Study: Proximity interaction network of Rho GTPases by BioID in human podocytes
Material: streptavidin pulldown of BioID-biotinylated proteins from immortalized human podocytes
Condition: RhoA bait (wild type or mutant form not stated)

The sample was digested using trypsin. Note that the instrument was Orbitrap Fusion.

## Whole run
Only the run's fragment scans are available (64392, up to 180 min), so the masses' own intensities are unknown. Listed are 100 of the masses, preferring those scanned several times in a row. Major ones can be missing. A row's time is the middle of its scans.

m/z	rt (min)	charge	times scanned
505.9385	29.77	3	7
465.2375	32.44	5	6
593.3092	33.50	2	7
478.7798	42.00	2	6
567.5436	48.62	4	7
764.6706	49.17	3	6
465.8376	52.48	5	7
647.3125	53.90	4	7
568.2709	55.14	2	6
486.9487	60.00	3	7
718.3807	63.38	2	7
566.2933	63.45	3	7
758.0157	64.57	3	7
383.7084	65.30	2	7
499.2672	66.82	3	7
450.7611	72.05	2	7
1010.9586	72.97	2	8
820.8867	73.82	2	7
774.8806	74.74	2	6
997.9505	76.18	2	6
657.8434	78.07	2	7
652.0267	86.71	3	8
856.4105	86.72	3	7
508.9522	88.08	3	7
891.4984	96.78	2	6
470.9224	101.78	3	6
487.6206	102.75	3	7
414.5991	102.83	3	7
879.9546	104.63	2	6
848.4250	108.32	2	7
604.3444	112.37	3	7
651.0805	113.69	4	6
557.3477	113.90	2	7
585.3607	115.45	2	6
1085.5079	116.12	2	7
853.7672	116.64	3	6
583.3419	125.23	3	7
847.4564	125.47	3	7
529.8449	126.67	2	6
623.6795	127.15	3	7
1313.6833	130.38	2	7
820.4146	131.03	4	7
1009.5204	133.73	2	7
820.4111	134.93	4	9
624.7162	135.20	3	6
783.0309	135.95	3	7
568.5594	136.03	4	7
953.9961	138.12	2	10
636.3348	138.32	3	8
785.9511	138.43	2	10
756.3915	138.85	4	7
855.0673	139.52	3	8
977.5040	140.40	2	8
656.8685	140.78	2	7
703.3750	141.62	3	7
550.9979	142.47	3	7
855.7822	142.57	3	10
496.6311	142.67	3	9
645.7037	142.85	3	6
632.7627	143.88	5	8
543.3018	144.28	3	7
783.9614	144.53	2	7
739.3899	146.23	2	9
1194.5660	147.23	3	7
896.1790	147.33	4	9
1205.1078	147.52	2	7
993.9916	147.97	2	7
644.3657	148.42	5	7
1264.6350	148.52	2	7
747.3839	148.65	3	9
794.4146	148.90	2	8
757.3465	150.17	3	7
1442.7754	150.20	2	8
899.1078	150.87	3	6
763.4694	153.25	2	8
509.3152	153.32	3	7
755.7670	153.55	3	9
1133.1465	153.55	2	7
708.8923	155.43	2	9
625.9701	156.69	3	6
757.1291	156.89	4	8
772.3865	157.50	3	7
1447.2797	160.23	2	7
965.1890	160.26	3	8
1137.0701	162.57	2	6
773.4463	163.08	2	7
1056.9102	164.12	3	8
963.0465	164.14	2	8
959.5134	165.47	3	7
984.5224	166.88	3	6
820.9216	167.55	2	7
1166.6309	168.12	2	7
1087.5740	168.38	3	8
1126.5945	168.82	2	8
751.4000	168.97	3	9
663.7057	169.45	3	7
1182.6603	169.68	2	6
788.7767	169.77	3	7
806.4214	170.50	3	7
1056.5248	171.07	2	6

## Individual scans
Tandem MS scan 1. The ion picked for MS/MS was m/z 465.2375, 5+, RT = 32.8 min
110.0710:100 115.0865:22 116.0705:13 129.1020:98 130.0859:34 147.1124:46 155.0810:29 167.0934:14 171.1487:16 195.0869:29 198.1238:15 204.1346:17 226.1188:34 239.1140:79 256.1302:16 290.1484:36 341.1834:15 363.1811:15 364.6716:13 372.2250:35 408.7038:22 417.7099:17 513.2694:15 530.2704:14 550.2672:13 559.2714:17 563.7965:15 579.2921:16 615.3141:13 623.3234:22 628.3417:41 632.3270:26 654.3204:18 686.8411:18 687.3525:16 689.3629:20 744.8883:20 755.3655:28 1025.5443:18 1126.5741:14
Matches:
- THKPDPGTPQHTSSRPPEPQK [fairly confident, 90%]
Protein: Tight junction protein 2 (TJP2, Q9UDY2)
Peak annotations: immonium H at 110.0710, y1-H2O at 129.1020, y1-NH3 at 130.0859, y1 at 147.1124, int. PG at 155.0810, b6+++ at 226.1188, b2 at 239.1140, int. PGT at 256.1302, b5++ at 290.1484, int. KPD at 341.1834, int. PQH at 363.1811, y3 at 372.2250, b8-H2O++ at 408.7038, b8++ at 417.7099, y9++ at 513.2694, b10++ at 530.2704, y10++ at 563.7965, b5 at 579.2921, y11-H2O++ at 623.3234, y11++ at 632.3270, y12-H2O++ at 687.3525, y13++ at 744.8883, y9 at 1025.5443, y10 at 1126.5741

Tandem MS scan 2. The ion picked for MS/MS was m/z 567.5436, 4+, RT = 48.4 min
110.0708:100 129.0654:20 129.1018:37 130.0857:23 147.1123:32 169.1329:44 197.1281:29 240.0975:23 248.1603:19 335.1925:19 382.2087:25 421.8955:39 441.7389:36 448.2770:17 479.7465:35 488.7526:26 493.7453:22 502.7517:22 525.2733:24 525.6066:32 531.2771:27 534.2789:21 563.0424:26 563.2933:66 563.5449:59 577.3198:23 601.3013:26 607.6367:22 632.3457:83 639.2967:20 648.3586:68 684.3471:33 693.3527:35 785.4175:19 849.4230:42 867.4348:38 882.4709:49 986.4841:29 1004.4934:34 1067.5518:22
Matches:
- EQDQRPLHPVANPHAEISTK [confident, 99%]
Protein: Cell growth-regulating nucleolar protein (LYAR, Q9NX58)
Peak annotations: immonium H at 110.0708, y1-H2O at 129.1018, y1-NH3 at 130.0857, y1 at 147.1123, int. PV-CO at 169.1329, int. PV at 197.1281, b2-H2O at 240.0975, y2 at 248.1603, y3 at 335.1925, int. PVAN at 382.2087, y12+++ at 421.8955, y8++ at 441.7389, y4 at 448.2770, b8-H2O++ at 493.7453, b8++ at 502.7517, y10-H2O++ at 525.2733, y10++ at 534.2789, p-H2O++++ at 563.0424, p-NH3++++ at 563.2933, p-NH3++++ M+1 at 563.5449, y5 at 577.3198, y12++ at 632.3457, y6 at 648.3586, b12-H2O++ at 684.3471, b12++ at 693.3527, y7 at 785.4175, b7-H2O at 849.4230, b7 at 867.4348, y8 at 882.4709, b8-H2O at 986.4841, b8 at 1004.4934, y10 at 1067.5518

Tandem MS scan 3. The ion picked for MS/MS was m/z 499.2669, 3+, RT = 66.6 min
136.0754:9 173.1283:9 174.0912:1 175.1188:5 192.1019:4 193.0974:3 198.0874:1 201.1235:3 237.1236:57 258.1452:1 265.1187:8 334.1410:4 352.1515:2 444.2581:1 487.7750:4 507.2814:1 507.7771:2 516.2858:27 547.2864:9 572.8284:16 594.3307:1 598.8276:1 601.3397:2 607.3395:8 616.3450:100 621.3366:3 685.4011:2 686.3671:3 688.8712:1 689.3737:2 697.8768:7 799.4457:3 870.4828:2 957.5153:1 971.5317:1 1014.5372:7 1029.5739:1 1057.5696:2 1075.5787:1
Matches:
- TYSLGSALRPSTSR [confident, 99%]
Protein: Vimentin (VIM, P08670)
Peak annotations: immonium Y at 136.0754, int. SL-CO at 173.1283, y1 at 175.1188, int. SL at 201.1235, a2 at 237.1236, int. SLG at 258.1452, b2 at 265.1187, b3-H2O at 334.1410, b3 at 352.1515, y8++ at 444.2581, y9++ at 487.7750, y10-H2O++ at 507.2814, y10-NH3++ at 507.7771, y10++ at 516.2858, y5 at 547.2864, y11++ at 572.8284, y12-H2O++ at 607.3395, y12++ at 616.3450, y6-NH3 at 686.3671, y13-H2O++ at 688.8712, y13-H2O++ M+1 at 689.3737, y13++ at 697.8768, y7-NH3 at 799.4457, y8-NH3 at 870.4828, y9-NH3 at 957.5153, y10-NH3 at 1014.5372

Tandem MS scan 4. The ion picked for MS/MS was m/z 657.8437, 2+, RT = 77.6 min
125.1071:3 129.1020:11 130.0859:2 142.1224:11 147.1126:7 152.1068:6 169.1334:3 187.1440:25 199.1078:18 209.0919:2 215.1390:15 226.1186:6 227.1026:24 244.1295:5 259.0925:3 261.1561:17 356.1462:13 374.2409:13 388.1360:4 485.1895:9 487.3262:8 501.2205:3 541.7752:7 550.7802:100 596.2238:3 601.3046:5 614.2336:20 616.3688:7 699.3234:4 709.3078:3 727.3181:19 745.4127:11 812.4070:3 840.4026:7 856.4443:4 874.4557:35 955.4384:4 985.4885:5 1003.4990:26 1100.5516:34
Matches:
- LTPEEEEILNK [confident, 99%]
Protein: Small ribosomal subunit protein eS8 (RPS8, P62241)
Peak annotations: y1-H2O at 129.1020, y1-NH3 at 130.0859, y1 at 147.1126, a2 at 187.1440, int. TP at 199.1078, int. PE-H2O at 209.0919, b2 at 215.1390, int. PE at 227.1026, y2-NH3 at 244.1295, int. EE at 259.0925, y2 at 261.1561, int. PEE at 356.1462, y3 at 374.2409, int. EEE at 388.1360, int. PEEE at 485.1895, y4 at 487.3262, int. EEEI at 501.2205, y9-H2O++ at 541.7752, y9++ at 550.7802, y10++ at 601.3046, int. PEEEE at 614.2336, y5 at 616.3688, b6 at 699.3234, int. PEEEEI at 727.3181, y6 at 745.4127, y7-H2O at 856.4443, y7 at 874.4557, y8-H2O at 985.4885, y8 at 1003.4990, y9 at 1100.5516

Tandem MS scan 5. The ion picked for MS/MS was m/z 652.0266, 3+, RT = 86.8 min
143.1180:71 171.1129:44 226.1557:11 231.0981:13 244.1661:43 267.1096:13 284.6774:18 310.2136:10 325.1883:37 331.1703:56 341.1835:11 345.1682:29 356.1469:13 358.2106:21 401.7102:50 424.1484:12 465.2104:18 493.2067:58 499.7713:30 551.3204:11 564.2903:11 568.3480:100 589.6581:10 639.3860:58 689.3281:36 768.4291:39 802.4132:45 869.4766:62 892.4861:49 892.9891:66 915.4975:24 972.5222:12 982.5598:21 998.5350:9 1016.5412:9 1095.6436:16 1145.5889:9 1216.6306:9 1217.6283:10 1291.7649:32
Matches:
- VAPEEHPVLLTEAPLNPK [confident, 98%]
Protein: Actin, cytoplasmic 2 (ACTG1, P63261) (or a close relative)
Peak annotations: a2 at 143.1180, b2 at 171.1129, y2-H2O at 226.1557, int. TE at 231.0981, y2 at 244.1661, int. EH at 267.1096, y5++ at 284.6774, int. PVL at 310.2136, int. PLN at 325.1883, y3-NH3 at 341.1835, int. PEE at 356.1469, y3 at 358.2106, int. PEEH at 493.2067, y5-NH3 at 551.3204, y5 at 568.3480, y6 at 639.3860, int. PEEHPV at 689.3281, y7 at 768.4291, y8 at 869.4766, y16++ at 892.4861, y16++ M+1 at 892.9891, b9 at 972.5222, y9 at 982.5598, y10 at 1095.6436, y12 at 1291.7649

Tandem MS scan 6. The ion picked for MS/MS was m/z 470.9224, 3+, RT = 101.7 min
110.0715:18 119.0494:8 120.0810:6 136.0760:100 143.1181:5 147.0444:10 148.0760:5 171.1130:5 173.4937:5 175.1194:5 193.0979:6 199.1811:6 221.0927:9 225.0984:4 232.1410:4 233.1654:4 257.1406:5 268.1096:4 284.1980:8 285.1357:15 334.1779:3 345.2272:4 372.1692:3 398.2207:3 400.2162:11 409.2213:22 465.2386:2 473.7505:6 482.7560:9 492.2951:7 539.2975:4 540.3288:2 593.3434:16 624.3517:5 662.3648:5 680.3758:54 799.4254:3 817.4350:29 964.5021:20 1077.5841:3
Matches:
- YGLIFHSTFIGR [confident, 99%]
Protein: Nucleolar protein 56 (NOP56, O00567)
Peak annotations: immonium H at 110.0715, immonium F at 120.0810, immonium Y at 136.0760, int. GL-CO at 143.1181, int. GL at 171.1130, y1 at 175.1194, a2 at 193.0979, b2 at 221.0927, int. HS at 225.0984, y2 at 232.1410, int. FH-CO at 257.1406, int. GLI at 284.1980, int. FH at 285.1357, b3 at 334.1779, y3 at 345.2272, int. FHS at 372.1692, int. IFH at 398.2207, y7-H2O++ at 400.2162, y7++ at 409.2213, y8-H2O++ at 473.7505, y8++ at 482.7560, y4 at 492.2951, y9++ at 539.2975, y5 at 593.3434, y11++ at 624.3517, y6-H2O at 662.3648, y6 at 680.3758, y7-H2O at 799.4254, y7 at 817.4350, y8 at 964.5021, y9 at 1077.5841

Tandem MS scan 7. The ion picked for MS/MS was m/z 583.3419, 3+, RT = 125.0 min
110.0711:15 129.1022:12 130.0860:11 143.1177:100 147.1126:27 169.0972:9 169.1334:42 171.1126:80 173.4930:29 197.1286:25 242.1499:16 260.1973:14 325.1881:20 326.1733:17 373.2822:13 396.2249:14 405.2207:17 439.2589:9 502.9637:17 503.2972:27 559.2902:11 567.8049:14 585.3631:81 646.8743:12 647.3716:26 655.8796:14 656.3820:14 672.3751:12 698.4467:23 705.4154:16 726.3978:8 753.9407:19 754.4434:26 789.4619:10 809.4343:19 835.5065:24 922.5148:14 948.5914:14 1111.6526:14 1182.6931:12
Matches:
- GLAPVQAYLHIPDIIK [confident, 99%]
Protein: Pyruvate carboxylase, mitochondrial (PC, P11498)
Peak annotations: immonium H at 110.0711, y1-H2O at 129.1022, y1-NH3 at 130.0860, a2 at 143.1177, y1 at 147.1126, int. AP at 169.0972, int. PV-CO at 169.1334, b2 at 171.1126, int. PV at 197.1286, b3 at 242.1499, y2 at 260.1973, int. PVQ at 325.1881, int. IPD at 326.1733, y3 at 373.2822, int. APVQ at 396.2249, int. IPDI at 439.2589, y13+++ at 502.9637, y13+++ M+1 at 503.2972, int. PVQAY at 559.2902, y5 at 585.3631, y11-H2O++ at 646.8743, y11-NH3++ at 647.3716, y11++ at 655.8796, y11++ M+1 at 656.3820, int. PVQAYL at 672.3751, y6 at 698.4467, y12++ at 705.4154, y13++ at 753.9407, y13++ M+1 at 754.4434, y14++ at 789.4619, y7 at 835.5065, y8 at 948.5914, y9 at 1111.6526, y10 at 1182.6931

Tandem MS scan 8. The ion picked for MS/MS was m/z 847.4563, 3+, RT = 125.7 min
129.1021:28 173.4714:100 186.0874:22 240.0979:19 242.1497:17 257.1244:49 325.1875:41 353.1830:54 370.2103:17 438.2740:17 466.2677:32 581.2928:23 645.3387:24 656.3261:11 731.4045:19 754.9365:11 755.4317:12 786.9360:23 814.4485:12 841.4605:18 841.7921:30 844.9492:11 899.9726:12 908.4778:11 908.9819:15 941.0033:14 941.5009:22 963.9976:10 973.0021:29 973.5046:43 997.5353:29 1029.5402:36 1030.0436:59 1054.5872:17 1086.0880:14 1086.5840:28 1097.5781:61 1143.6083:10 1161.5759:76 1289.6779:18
Matches:
- QGALLLEQDGIIKPWM(ox)GGEISLR [fairly confident, 90%]
Protein: Bifunctional ligase/repressor BirA (birA, P06709, Escherichia coli), a common contaminant
Peak annotations: b2 at 186.0874, b3-NH3 at 240.0979, int. GAL at 242.1497, b3 at 257.1244, b4-NH3 at 353.1830, b4 at 370.2103, b5-NH3 at 466.2677, y10++ at 581.2928, y11++ at 645.3387, y7 at 731.4045, y14-CH4SO++ at 754.9365, y14-CH4SO++ M+1 at 755.4317, y14++ at 786.9360, y8-CH4SO at 814.4485, p-H2O+++ at 841.4605, p-NH3+++ at 841.7921, y16-NH3++ at 899.9726, y16++ at 908.4778, y16++ M+1 at 908.9819, y17-CH4SO++ at 941.0033, y17-CH4SO++ M+1 at 941.5009, y17-H2O++ at 963.9976, y17++ at 973.0021, y17++ M+1 at 973.5046, y18++ at 1029.5402, y18++ M+1 at 1030.0436, y19++ at 1086.0880, y19++ M+1 at 1086.5840, y10-CH4SO at 1097.5781, y10 at 1161.5759, y11 at 1289.6779

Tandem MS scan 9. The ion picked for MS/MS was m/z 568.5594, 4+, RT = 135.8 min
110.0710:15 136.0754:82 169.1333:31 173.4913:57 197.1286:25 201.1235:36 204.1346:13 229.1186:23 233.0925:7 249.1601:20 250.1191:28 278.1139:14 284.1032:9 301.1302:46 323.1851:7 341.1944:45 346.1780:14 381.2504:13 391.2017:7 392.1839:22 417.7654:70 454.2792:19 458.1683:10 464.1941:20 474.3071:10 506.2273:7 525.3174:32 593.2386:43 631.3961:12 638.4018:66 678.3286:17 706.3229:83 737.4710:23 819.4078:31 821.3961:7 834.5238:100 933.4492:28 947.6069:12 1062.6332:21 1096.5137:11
Matches:
- YHYELLNYIDLPVLAIHGK [confident, 99%]
Protein: ATP-dependent RNA helicase DDX18 (DDX18, Q9NVP1)
Peak annotations: immonium H at 110.0710, immonium Y at 136.0754, int. PV-CO at 169.1333, int. PV at 197.1286, int. ID-CO at 201.1235, y2 at 204.1346, int. ID at 229.1186, int. NY-CO at 250.1191, int. NY at 278.1139, b2 at 301.1302, y3-H2O at 323.1851, y3 at 341.1944, int. PVLA at 381.2504, int. LNY at 391.2017, int. YID at 392.1839, y8++ at 417.7654, y4 at 454.2792, b3 at 464.1941, y9++ at 474.3071, int. NYID at 506.2273, y5 at 525.3174, b4 at 593.2386, int. PVLAIH at 631.3961, y6 at 638.4018, a5 at 678.3286, b5 at 706.3229, y7 at 737.4710, b6 at 819.4078, y8 at 834.5238, b7 at 933.4492, y9 at 947.6069, y10 at 1062.6332, b8 at 1096.5137

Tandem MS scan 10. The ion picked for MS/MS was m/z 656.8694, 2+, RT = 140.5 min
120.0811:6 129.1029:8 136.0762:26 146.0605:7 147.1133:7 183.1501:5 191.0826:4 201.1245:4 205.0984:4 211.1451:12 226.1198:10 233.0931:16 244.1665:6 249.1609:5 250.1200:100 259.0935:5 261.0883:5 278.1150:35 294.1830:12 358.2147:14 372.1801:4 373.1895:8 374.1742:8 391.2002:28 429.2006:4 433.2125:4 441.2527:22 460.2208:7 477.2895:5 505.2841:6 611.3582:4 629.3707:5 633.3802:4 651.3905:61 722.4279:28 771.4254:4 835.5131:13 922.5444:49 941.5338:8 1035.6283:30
Matches:
- NYLSLAPLFFK [confident, 99%]
Protein: AP-3 complex subunit delta-1 (AP3D1, O14617)
Peak annotations: immonium F at 120.0811, y1-H2O at 129.1029, immonium Y at 136.0762, y1 at 147.1133, int. PL-CO at 183.1501, int. LS at 201.1245, int. PL at 211.1451, a2 at 250.1200, b2-NH3 at 261.0883, b2 at 278.1150, y2 at 294.1830, int. PLF at 358.2147, b3-H2O at 373.1895, b3-NH3 at 374.1742, b3 at 391.2002, y3 at 441.2527, b4-H2O at 460.2208, int. PLFF at 505.2841, y5 at 651.3905, y6 at 722.4279, y7 at 835.5131, y8 at 922.5444, y9 at 1035.6283

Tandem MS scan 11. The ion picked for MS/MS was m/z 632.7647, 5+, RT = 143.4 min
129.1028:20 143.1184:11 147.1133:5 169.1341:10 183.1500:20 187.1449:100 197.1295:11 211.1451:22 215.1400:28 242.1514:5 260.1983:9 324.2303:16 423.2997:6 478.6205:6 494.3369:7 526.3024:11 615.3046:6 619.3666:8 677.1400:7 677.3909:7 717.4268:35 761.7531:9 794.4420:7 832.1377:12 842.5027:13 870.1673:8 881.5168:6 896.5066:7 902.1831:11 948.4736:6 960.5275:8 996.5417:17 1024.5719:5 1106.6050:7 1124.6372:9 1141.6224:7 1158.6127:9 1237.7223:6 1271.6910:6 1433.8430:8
Matches:
- TLAGLPLLVAYKEDEIPVLKDELIHELK [confident, 99%]
Protein: Eukaryotic translation initiation factor 5B (EIF5B, O60841)
Peak annotations: y1-H2O at 129.1028, y1 at 147.1133, int. LP-CO at 183.1500, a2 at 187.1449, b2-H2O at 197.1295, int. LP at 211.1451, b2 at 215.1400, int. LAG at 242.1514, y2 at 260.1983, int. LPL at 324.2303, int. PLLV at 423.2997, y12+++ at 478.6205, int. PLLVA at 494.3369, y4 at 526.3024, y10++ at 619.3666, y12++ at 717.4268, y20+++ at 794.4420, y21+++ at 832.1377, y7 at 881.5168, y23+++ at 902.1831, y16++ at 960.5275, y8 at 996.5417, y17++ at 1024.5719, y9 at 1124.6372, y19++ at 1141.6224, y10 at 1237.7223, y12 at 1433.8430

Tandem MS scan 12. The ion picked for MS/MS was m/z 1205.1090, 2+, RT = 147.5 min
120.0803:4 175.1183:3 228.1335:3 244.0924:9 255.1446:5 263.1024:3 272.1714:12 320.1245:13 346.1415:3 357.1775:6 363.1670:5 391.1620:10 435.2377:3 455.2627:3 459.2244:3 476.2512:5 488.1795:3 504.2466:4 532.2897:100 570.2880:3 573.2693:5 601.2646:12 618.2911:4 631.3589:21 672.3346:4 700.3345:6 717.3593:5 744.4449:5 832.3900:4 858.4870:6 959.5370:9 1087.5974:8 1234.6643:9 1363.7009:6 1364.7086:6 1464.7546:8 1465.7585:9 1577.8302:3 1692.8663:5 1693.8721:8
Matches:
- FDGALNVDLTEFQTNLVPYPR [confident, 99%]
Protein: Tubulin alpha-1B chain (TUBA1B, P68363) (or a close relative)
Peak annotations: immonium F at 120.0803, y1 at 175.1183, int. LN at 228.1335, int. DGA at 244.0924, y2-NH3 at 255.1446, b2 at 263.1024, y2 at 272.1714, b3 at 320.1245, int. DGAL at 357.1775, a4 at 363.1670, b4 at 391.1620, y3 at 435.2377, a5 at 476.2512, b5 at 504.2466, y4 at 532.2897, b6-NH3 at 601.2646, b6 at 618.2911, y5 at 631.3589, b7-NH3 at 700.3345, b7 at 717.3593, y6 at 744.4449, b8 at 832.3900, y7 at 858.4870, y8 at 959.5370, y9 at 1087.5974, y10 at 1234.6643, y11 at 1363.7009, y11 M+1 at 1364.7086, y12 at 1464.7546, y12 M+1 at 1465.7585, y13 at 1577.8302, y14 at 1692.8663, y14 M+1 at 1693.8721

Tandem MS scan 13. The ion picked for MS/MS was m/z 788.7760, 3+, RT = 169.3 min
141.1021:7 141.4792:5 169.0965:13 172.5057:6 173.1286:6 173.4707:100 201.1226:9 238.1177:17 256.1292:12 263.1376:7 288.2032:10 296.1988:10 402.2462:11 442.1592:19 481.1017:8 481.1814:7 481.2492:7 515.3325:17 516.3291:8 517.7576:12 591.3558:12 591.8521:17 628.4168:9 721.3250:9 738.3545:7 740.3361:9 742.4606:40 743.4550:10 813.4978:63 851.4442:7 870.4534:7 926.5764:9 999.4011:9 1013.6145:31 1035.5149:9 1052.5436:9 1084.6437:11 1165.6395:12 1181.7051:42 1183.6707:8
Matches:
- LSLPDNDLTTLPASIANLINLR [confident, 99%]
Protein: Erbin (ERBIN, Q96RT1)
Peak annotations: int. PA-CO at 141.1021, int. PA at 169.0965, a2 at 173.1286, b2 at 201.1226, int. PAS-H2O at 238.1177, int. PAS at 256.1292, y2 at 288.2032, b3-H2O at 296.1988, y3 at 402.2462, int. PDND at 442.1592, y4 at 515.3325, y11++ at 591.3558, y11++ M+1 at 591.8521, y5 at 628.4168, y6 at 742.4606, y7 at 813.4978, y8 at 926.5764, y9 at 1013.6145, y10 at 1084.6437, y11 at 1181.7051

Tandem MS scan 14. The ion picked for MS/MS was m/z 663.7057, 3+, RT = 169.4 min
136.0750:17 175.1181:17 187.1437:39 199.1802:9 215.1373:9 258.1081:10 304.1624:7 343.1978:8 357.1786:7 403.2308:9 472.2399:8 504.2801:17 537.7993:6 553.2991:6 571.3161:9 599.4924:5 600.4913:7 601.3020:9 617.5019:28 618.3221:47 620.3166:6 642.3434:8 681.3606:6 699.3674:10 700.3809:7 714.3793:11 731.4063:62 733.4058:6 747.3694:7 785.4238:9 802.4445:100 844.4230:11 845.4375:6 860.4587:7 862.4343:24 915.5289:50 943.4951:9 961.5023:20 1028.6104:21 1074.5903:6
Matches:
- TIQEVAGYVLIALNTVER [confident, 99%]
Protein: Epidermal growth factor receptor (EGFR, P00533)
Peak annotations: immonium Y at 136.0750, y1 at 175.1181, a2 at 187.1437, b2 at 215.1373, int. QE at 258.1081, y2 at 304.1624, b3 at 343.1978, int. QEV at 357.1786, y3 at 403.2308, b4 at 472.2399, y4 at 504.2801, b5-H2O at 553.2991, b5 at 571.3161, y5-NH3 at 601.3020, y5 at 618.3221, b6 at 642.3434, b7-H2O at 681.3606, b7 at 699.3674, y6-NH3 at 714.3793, y6 at 731.4063, y7-NH3 at 785.4238, y7 at 802.4445, b8-H2O at 844.4230, b8 at 862.4343, y8 at 915.5289, b9-H2O at 943.4951, b9 at 961.5023, y9 at 1028.6104, b10 at 1074.5903

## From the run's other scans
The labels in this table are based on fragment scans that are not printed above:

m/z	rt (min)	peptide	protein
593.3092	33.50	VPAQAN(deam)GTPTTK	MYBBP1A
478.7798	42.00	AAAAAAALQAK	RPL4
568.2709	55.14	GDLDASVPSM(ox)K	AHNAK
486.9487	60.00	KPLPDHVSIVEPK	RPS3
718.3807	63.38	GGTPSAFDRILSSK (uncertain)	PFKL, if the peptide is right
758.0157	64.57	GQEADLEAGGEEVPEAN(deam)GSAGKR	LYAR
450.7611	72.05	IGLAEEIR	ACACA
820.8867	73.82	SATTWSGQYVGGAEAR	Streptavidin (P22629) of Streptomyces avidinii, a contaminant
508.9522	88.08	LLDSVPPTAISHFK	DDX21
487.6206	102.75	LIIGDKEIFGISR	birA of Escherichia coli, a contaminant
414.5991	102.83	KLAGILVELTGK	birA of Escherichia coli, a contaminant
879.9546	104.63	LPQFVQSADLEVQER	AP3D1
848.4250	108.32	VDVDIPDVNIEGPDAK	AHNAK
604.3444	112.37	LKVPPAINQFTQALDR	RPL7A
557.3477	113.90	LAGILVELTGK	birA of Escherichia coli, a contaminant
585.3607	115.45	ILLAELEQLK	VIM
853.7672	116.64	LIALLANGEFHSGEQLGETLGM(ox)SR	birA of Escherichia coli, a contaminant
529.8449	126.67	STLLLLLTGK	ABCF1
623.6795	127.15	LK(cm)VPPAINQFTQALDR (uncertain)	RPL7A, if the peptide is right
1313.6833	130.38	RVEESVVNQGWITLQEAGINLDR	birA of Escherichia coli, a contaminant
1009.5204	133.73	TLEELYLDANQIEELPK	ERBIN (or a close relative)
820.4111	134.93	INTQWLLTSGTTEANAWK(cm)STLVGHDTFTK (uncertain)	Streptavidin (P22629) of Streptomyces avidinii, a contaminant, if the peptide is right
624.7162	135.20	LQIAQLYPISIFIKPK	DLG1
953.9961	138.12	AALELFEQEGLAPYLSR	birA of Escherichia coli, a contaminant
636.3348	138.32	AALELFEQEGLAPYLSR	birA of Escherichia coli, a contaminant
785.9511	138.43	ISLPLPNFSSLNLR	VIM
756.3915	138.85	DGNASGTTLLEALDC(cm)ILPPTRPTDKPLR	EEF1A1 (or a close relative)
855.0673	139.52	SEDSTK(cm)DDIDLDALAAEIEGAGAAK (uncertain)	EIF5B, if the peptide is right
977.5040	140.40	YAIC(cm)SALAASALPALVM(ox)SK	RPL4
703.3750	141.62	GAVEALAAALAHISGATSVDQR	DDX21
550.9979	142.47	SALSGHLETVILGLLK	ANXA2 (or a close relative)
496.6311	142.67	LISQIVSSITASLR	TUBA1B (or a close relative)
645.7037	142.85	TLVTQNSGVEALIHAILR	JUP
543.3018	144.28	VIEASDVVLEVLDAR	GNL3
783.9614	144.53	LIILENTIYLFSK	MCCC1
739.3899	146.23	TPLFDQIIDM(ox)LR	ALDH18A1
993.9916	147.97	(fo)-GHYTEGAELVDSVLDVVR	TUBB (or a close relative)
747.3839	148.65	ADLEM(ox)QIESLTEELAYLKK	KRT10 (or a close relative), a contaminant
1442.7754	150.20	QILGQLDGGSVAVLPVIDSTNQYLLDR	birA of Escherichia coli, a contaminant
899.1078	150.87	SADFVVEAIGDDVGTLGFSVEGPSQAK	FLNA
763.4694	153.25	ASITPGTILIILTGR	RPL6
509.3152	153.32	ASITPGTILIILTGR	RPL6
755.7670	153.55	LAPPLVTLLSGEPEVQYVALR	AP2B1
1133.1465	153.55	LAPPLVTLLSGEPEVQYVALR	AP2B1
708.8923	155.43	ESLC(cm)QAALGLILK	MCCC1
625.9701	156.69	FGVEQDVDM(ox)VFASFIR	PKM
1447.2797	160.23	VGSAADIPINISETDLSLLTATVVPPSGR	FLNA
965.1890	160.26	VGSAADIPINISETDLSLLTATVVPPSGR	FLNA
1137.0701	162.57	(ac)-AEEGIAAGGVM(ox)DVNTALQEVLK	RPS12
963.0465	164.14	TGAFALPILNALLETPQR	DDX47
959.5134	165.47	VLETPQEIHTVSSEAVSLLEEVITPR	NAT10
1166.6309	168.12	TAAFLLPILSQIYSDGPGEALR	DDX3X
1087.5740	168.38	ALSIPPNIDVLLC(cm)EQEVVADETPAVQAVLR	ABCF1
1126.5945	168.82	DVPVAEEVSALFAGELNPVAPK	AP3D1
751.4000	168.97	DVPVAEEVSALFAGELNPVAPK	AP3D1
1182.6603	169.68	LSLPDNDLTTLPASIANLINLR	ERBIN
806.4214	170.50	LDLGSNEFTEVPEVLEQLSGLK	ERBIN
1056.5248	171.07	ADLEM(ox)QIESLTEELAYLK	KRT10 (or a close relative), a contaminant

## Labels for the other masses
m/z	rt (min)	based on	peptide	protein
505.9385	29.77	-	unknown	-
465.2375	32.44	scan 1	THKPDPGTPQHTSSRPPEPQK	TJP2
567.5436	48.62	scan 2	EQDQRPLHPVANPHAEISTK	LYAR
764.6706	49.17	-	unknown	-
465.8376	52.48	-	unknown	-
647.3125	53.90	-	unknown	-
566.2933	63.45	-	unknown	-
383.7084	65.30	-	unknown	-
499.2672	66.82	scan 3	TYSLGSALRPSTSR	VIM
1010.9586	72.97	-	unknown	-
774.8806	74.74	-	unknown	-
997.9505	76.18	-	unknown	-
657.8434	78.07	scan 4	LTPEEEEILNK	RPS8
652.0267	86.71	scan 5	VAPEEHPVLLTEAPLNPK	ACTG1 (or a close relative)
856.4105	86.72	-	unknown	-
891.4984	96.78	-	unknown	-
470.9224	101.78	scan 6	YGLIFHSTFIGR	NOP56
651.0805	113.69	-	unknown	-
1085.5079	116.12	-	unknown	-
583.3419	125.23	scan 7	GLAPVQAYLHIPDIIK	PC
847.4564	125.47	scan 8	QGALLLEQDGIIKPWM(ox)GGEISLR	birA of Escherichia coli, a contaminant
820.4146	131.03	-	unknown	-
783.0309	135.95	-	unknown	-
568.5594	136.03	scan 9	YHYELLNYIDLPVLAIHGK	DDX18
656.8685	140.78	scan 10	NYLSLAPLFFK	AP3D1
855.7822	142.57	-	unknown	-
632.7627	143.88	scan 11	TLAGLPLLVAYKEDEIPVLKDELIHELK	EIF5B
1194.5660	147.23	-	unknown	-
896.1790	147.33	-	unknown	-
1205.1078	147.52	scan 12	FDGALNVDLTEFQTNLVPYPR	TUBA1B (or a close relative)
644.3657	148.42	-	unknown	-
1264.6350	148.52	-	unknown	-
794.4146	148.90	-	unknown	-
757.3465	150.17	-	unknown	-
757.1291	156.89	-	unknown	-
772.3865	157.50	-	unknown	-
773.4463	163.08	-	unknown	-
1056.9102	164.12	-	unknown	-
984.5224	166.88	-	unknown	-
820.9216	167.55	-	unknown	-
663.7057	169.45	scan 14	TIQEVAGYVLIALNTVER	EGFR
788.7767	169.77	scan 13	LSLPDNDLTTLPASIANLINLR	ERBIN

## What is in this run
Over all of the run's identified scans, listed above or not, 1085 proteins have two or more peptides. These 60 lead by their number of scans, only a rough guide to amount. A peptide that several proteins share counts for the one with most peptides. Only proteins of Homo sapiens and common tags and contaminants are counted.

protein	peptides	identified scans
Neuroblast differentiation-associated protein AHNAK (AHNAK, Q09666)	236	544
Filamin-A (FLNA, P21333)	141	491
Bifunctional ligase/repressor BirA (birA, P06709, Escherichia coli), a common contaminant	42	403
Streptavidin (P22629, Streptomyces avidinii), a common contaminant	31	387
Cell growth-regulating nucleolar protein (LYAR, Q9NX58)	61	313
Eukaryotic translation initiation factor 5B (EIF5B, O60841)	72	273
Nucleolar protein 56 (NOP56, O00567)	73	262
Large ribosomal subunit protein uL4 (RPL4, P36578)	55	254
ATP-dependent RNA helicase DDX18 (DDX18, Q9NVP1)	47	242
AP-3 complex subunit delta-1 (AP3D1, O14617)	56	214
Ankycorbin (RAI14, Q9P0K7)	66	183
Vimentin (VIM, P08670)	48	182
Tubulin alpha-1B chain (TUBA1B, P68363) (or a close relative)	37	179
Pyruvate carboxylase, mitochondrial (PC, P11498)	52	167
Methylcrotonoyl-CoA carboxylase subunit alpha, mitochondrial (MCCC1, Q96RQ3)	45	167
Guanine nucleotide-binding protein-like 3 (GNL3, Q9BVP2)	43	167
Nucleolar RNA helicase 2 (DDX21, Q9NR30)	57	162
Tubulin beta chain (TUBB, P07437)	34	162
Myb-binding protein 1A (MYBBP1A, Q9BQG0)	57	158
Keratin, type II cytoskeletal 1 (KRT1, P04264), a common contaminant	42	155
RNA cytidine acetyltransferase (NAT10, Q9H0A0)	55	153
Erbin (ERBIN, Q96RT1)	59	145
STE20-like serine/threonine-protein kinase (SLK, Q9H2G2)	56	145
Nucleolar protein 58 (NOP58, Q9Y2X3)	37	141
ATP-binding cassette sub-family F member 1 (ABCF1, Q8NE71)	46	138
Actin, cytoplasmic 2 (ACTG1, P63261)	31	135
Keratin, type I cytoskeletal 10 (KRT10, P13645), a common contaminant	36	130
Rho-associated protein kinase 1 (ROCK1, Q13464)	66	128
Band 4.1-like protein 2 (EPB41L2, O43491)	49	120
Myosin phosphatase Rho-interacting protein (MPRIP, Q6WCQ1)	50	117
Elongation factor 1-alpha 1 (EEF1A1, P68104) (or a close relative)	29	112
Protein diaphanous homolog 3 (DIAPH3, Q9NSV4)	44	110
Afadin (AFDN, P55196)	57	108
Large ribosomal subunit protein eL8 (RPL7A, P62424)	26	105
Pyruvate kinase PKM (PKM, P14618)	39	100
Probable ATP-dependent RNA helicase DDX27 (DDX27, Q96GQ7)	39	98
Ribosomal RNA processing protein 1 homolog B (RRP1B, Q14684)	37	98
Tight junction protein 2 (TJP2, Q9UDY2)	49	96
Kinectin (KTN1, Q86UP2)	47	94
Histone H1.4 (H1-4, P10412)	28	94
Extended synaptotagmin-1 (ESYT1, Q9BSJ8)	39	91
Integrin alpha-3 (ITGA3, P26006)	29	91
Treacle protein (TCOF1, Q13428)	43	89
pre-rRNA 2'-O-ribose RNA methyltransferase FTSJ3 (FTSJ3, Q8IY81)	33	89
Transforming protein RhoA (RHOA, P61586)	20	89
Tight junction protein 1 (TJP1, Q07157)	48	88
Rho-associated protein kinase 2 (ROCK2, O75116)	47	88
Anillin (ANLN, Q9NQW6)	48	85
Ubiquitin-ribosomal protein eS31 fusion protein (RPS27A, P62979)	18	85
Nuclear mitotic apparatus protein 1 (NUMA1, Q14980)	52	81
Rho GTPase-activating protein 29 (ARHGAP29, Q52LW3)	47	80
Talin-1 (TLN1, Q9Y490)	43	80
Small ribosomal subunit protein eS8 (RPS8, P62241)	23	79
Large ribosomal subunit protein eL42 (RPL36A, P83881)	19	78
DNA topoisomerase 1 (TOP1, P11387)	35	76
Keratin, type I cytoskeletal 9 (KRT9, P35527), a common contaminant	28	75
AP-2 complex subunit beta (AP2B1, P63010)	34	74
Large ribosomal subunit protein eL6 (RPL6, Q02878)	23	74
Alpha-enolase (ENO1, P06733)	27	71
E3 ubiquitin-protein ligase RBBP6 (RBBP6, Q7Z6E9)	42	68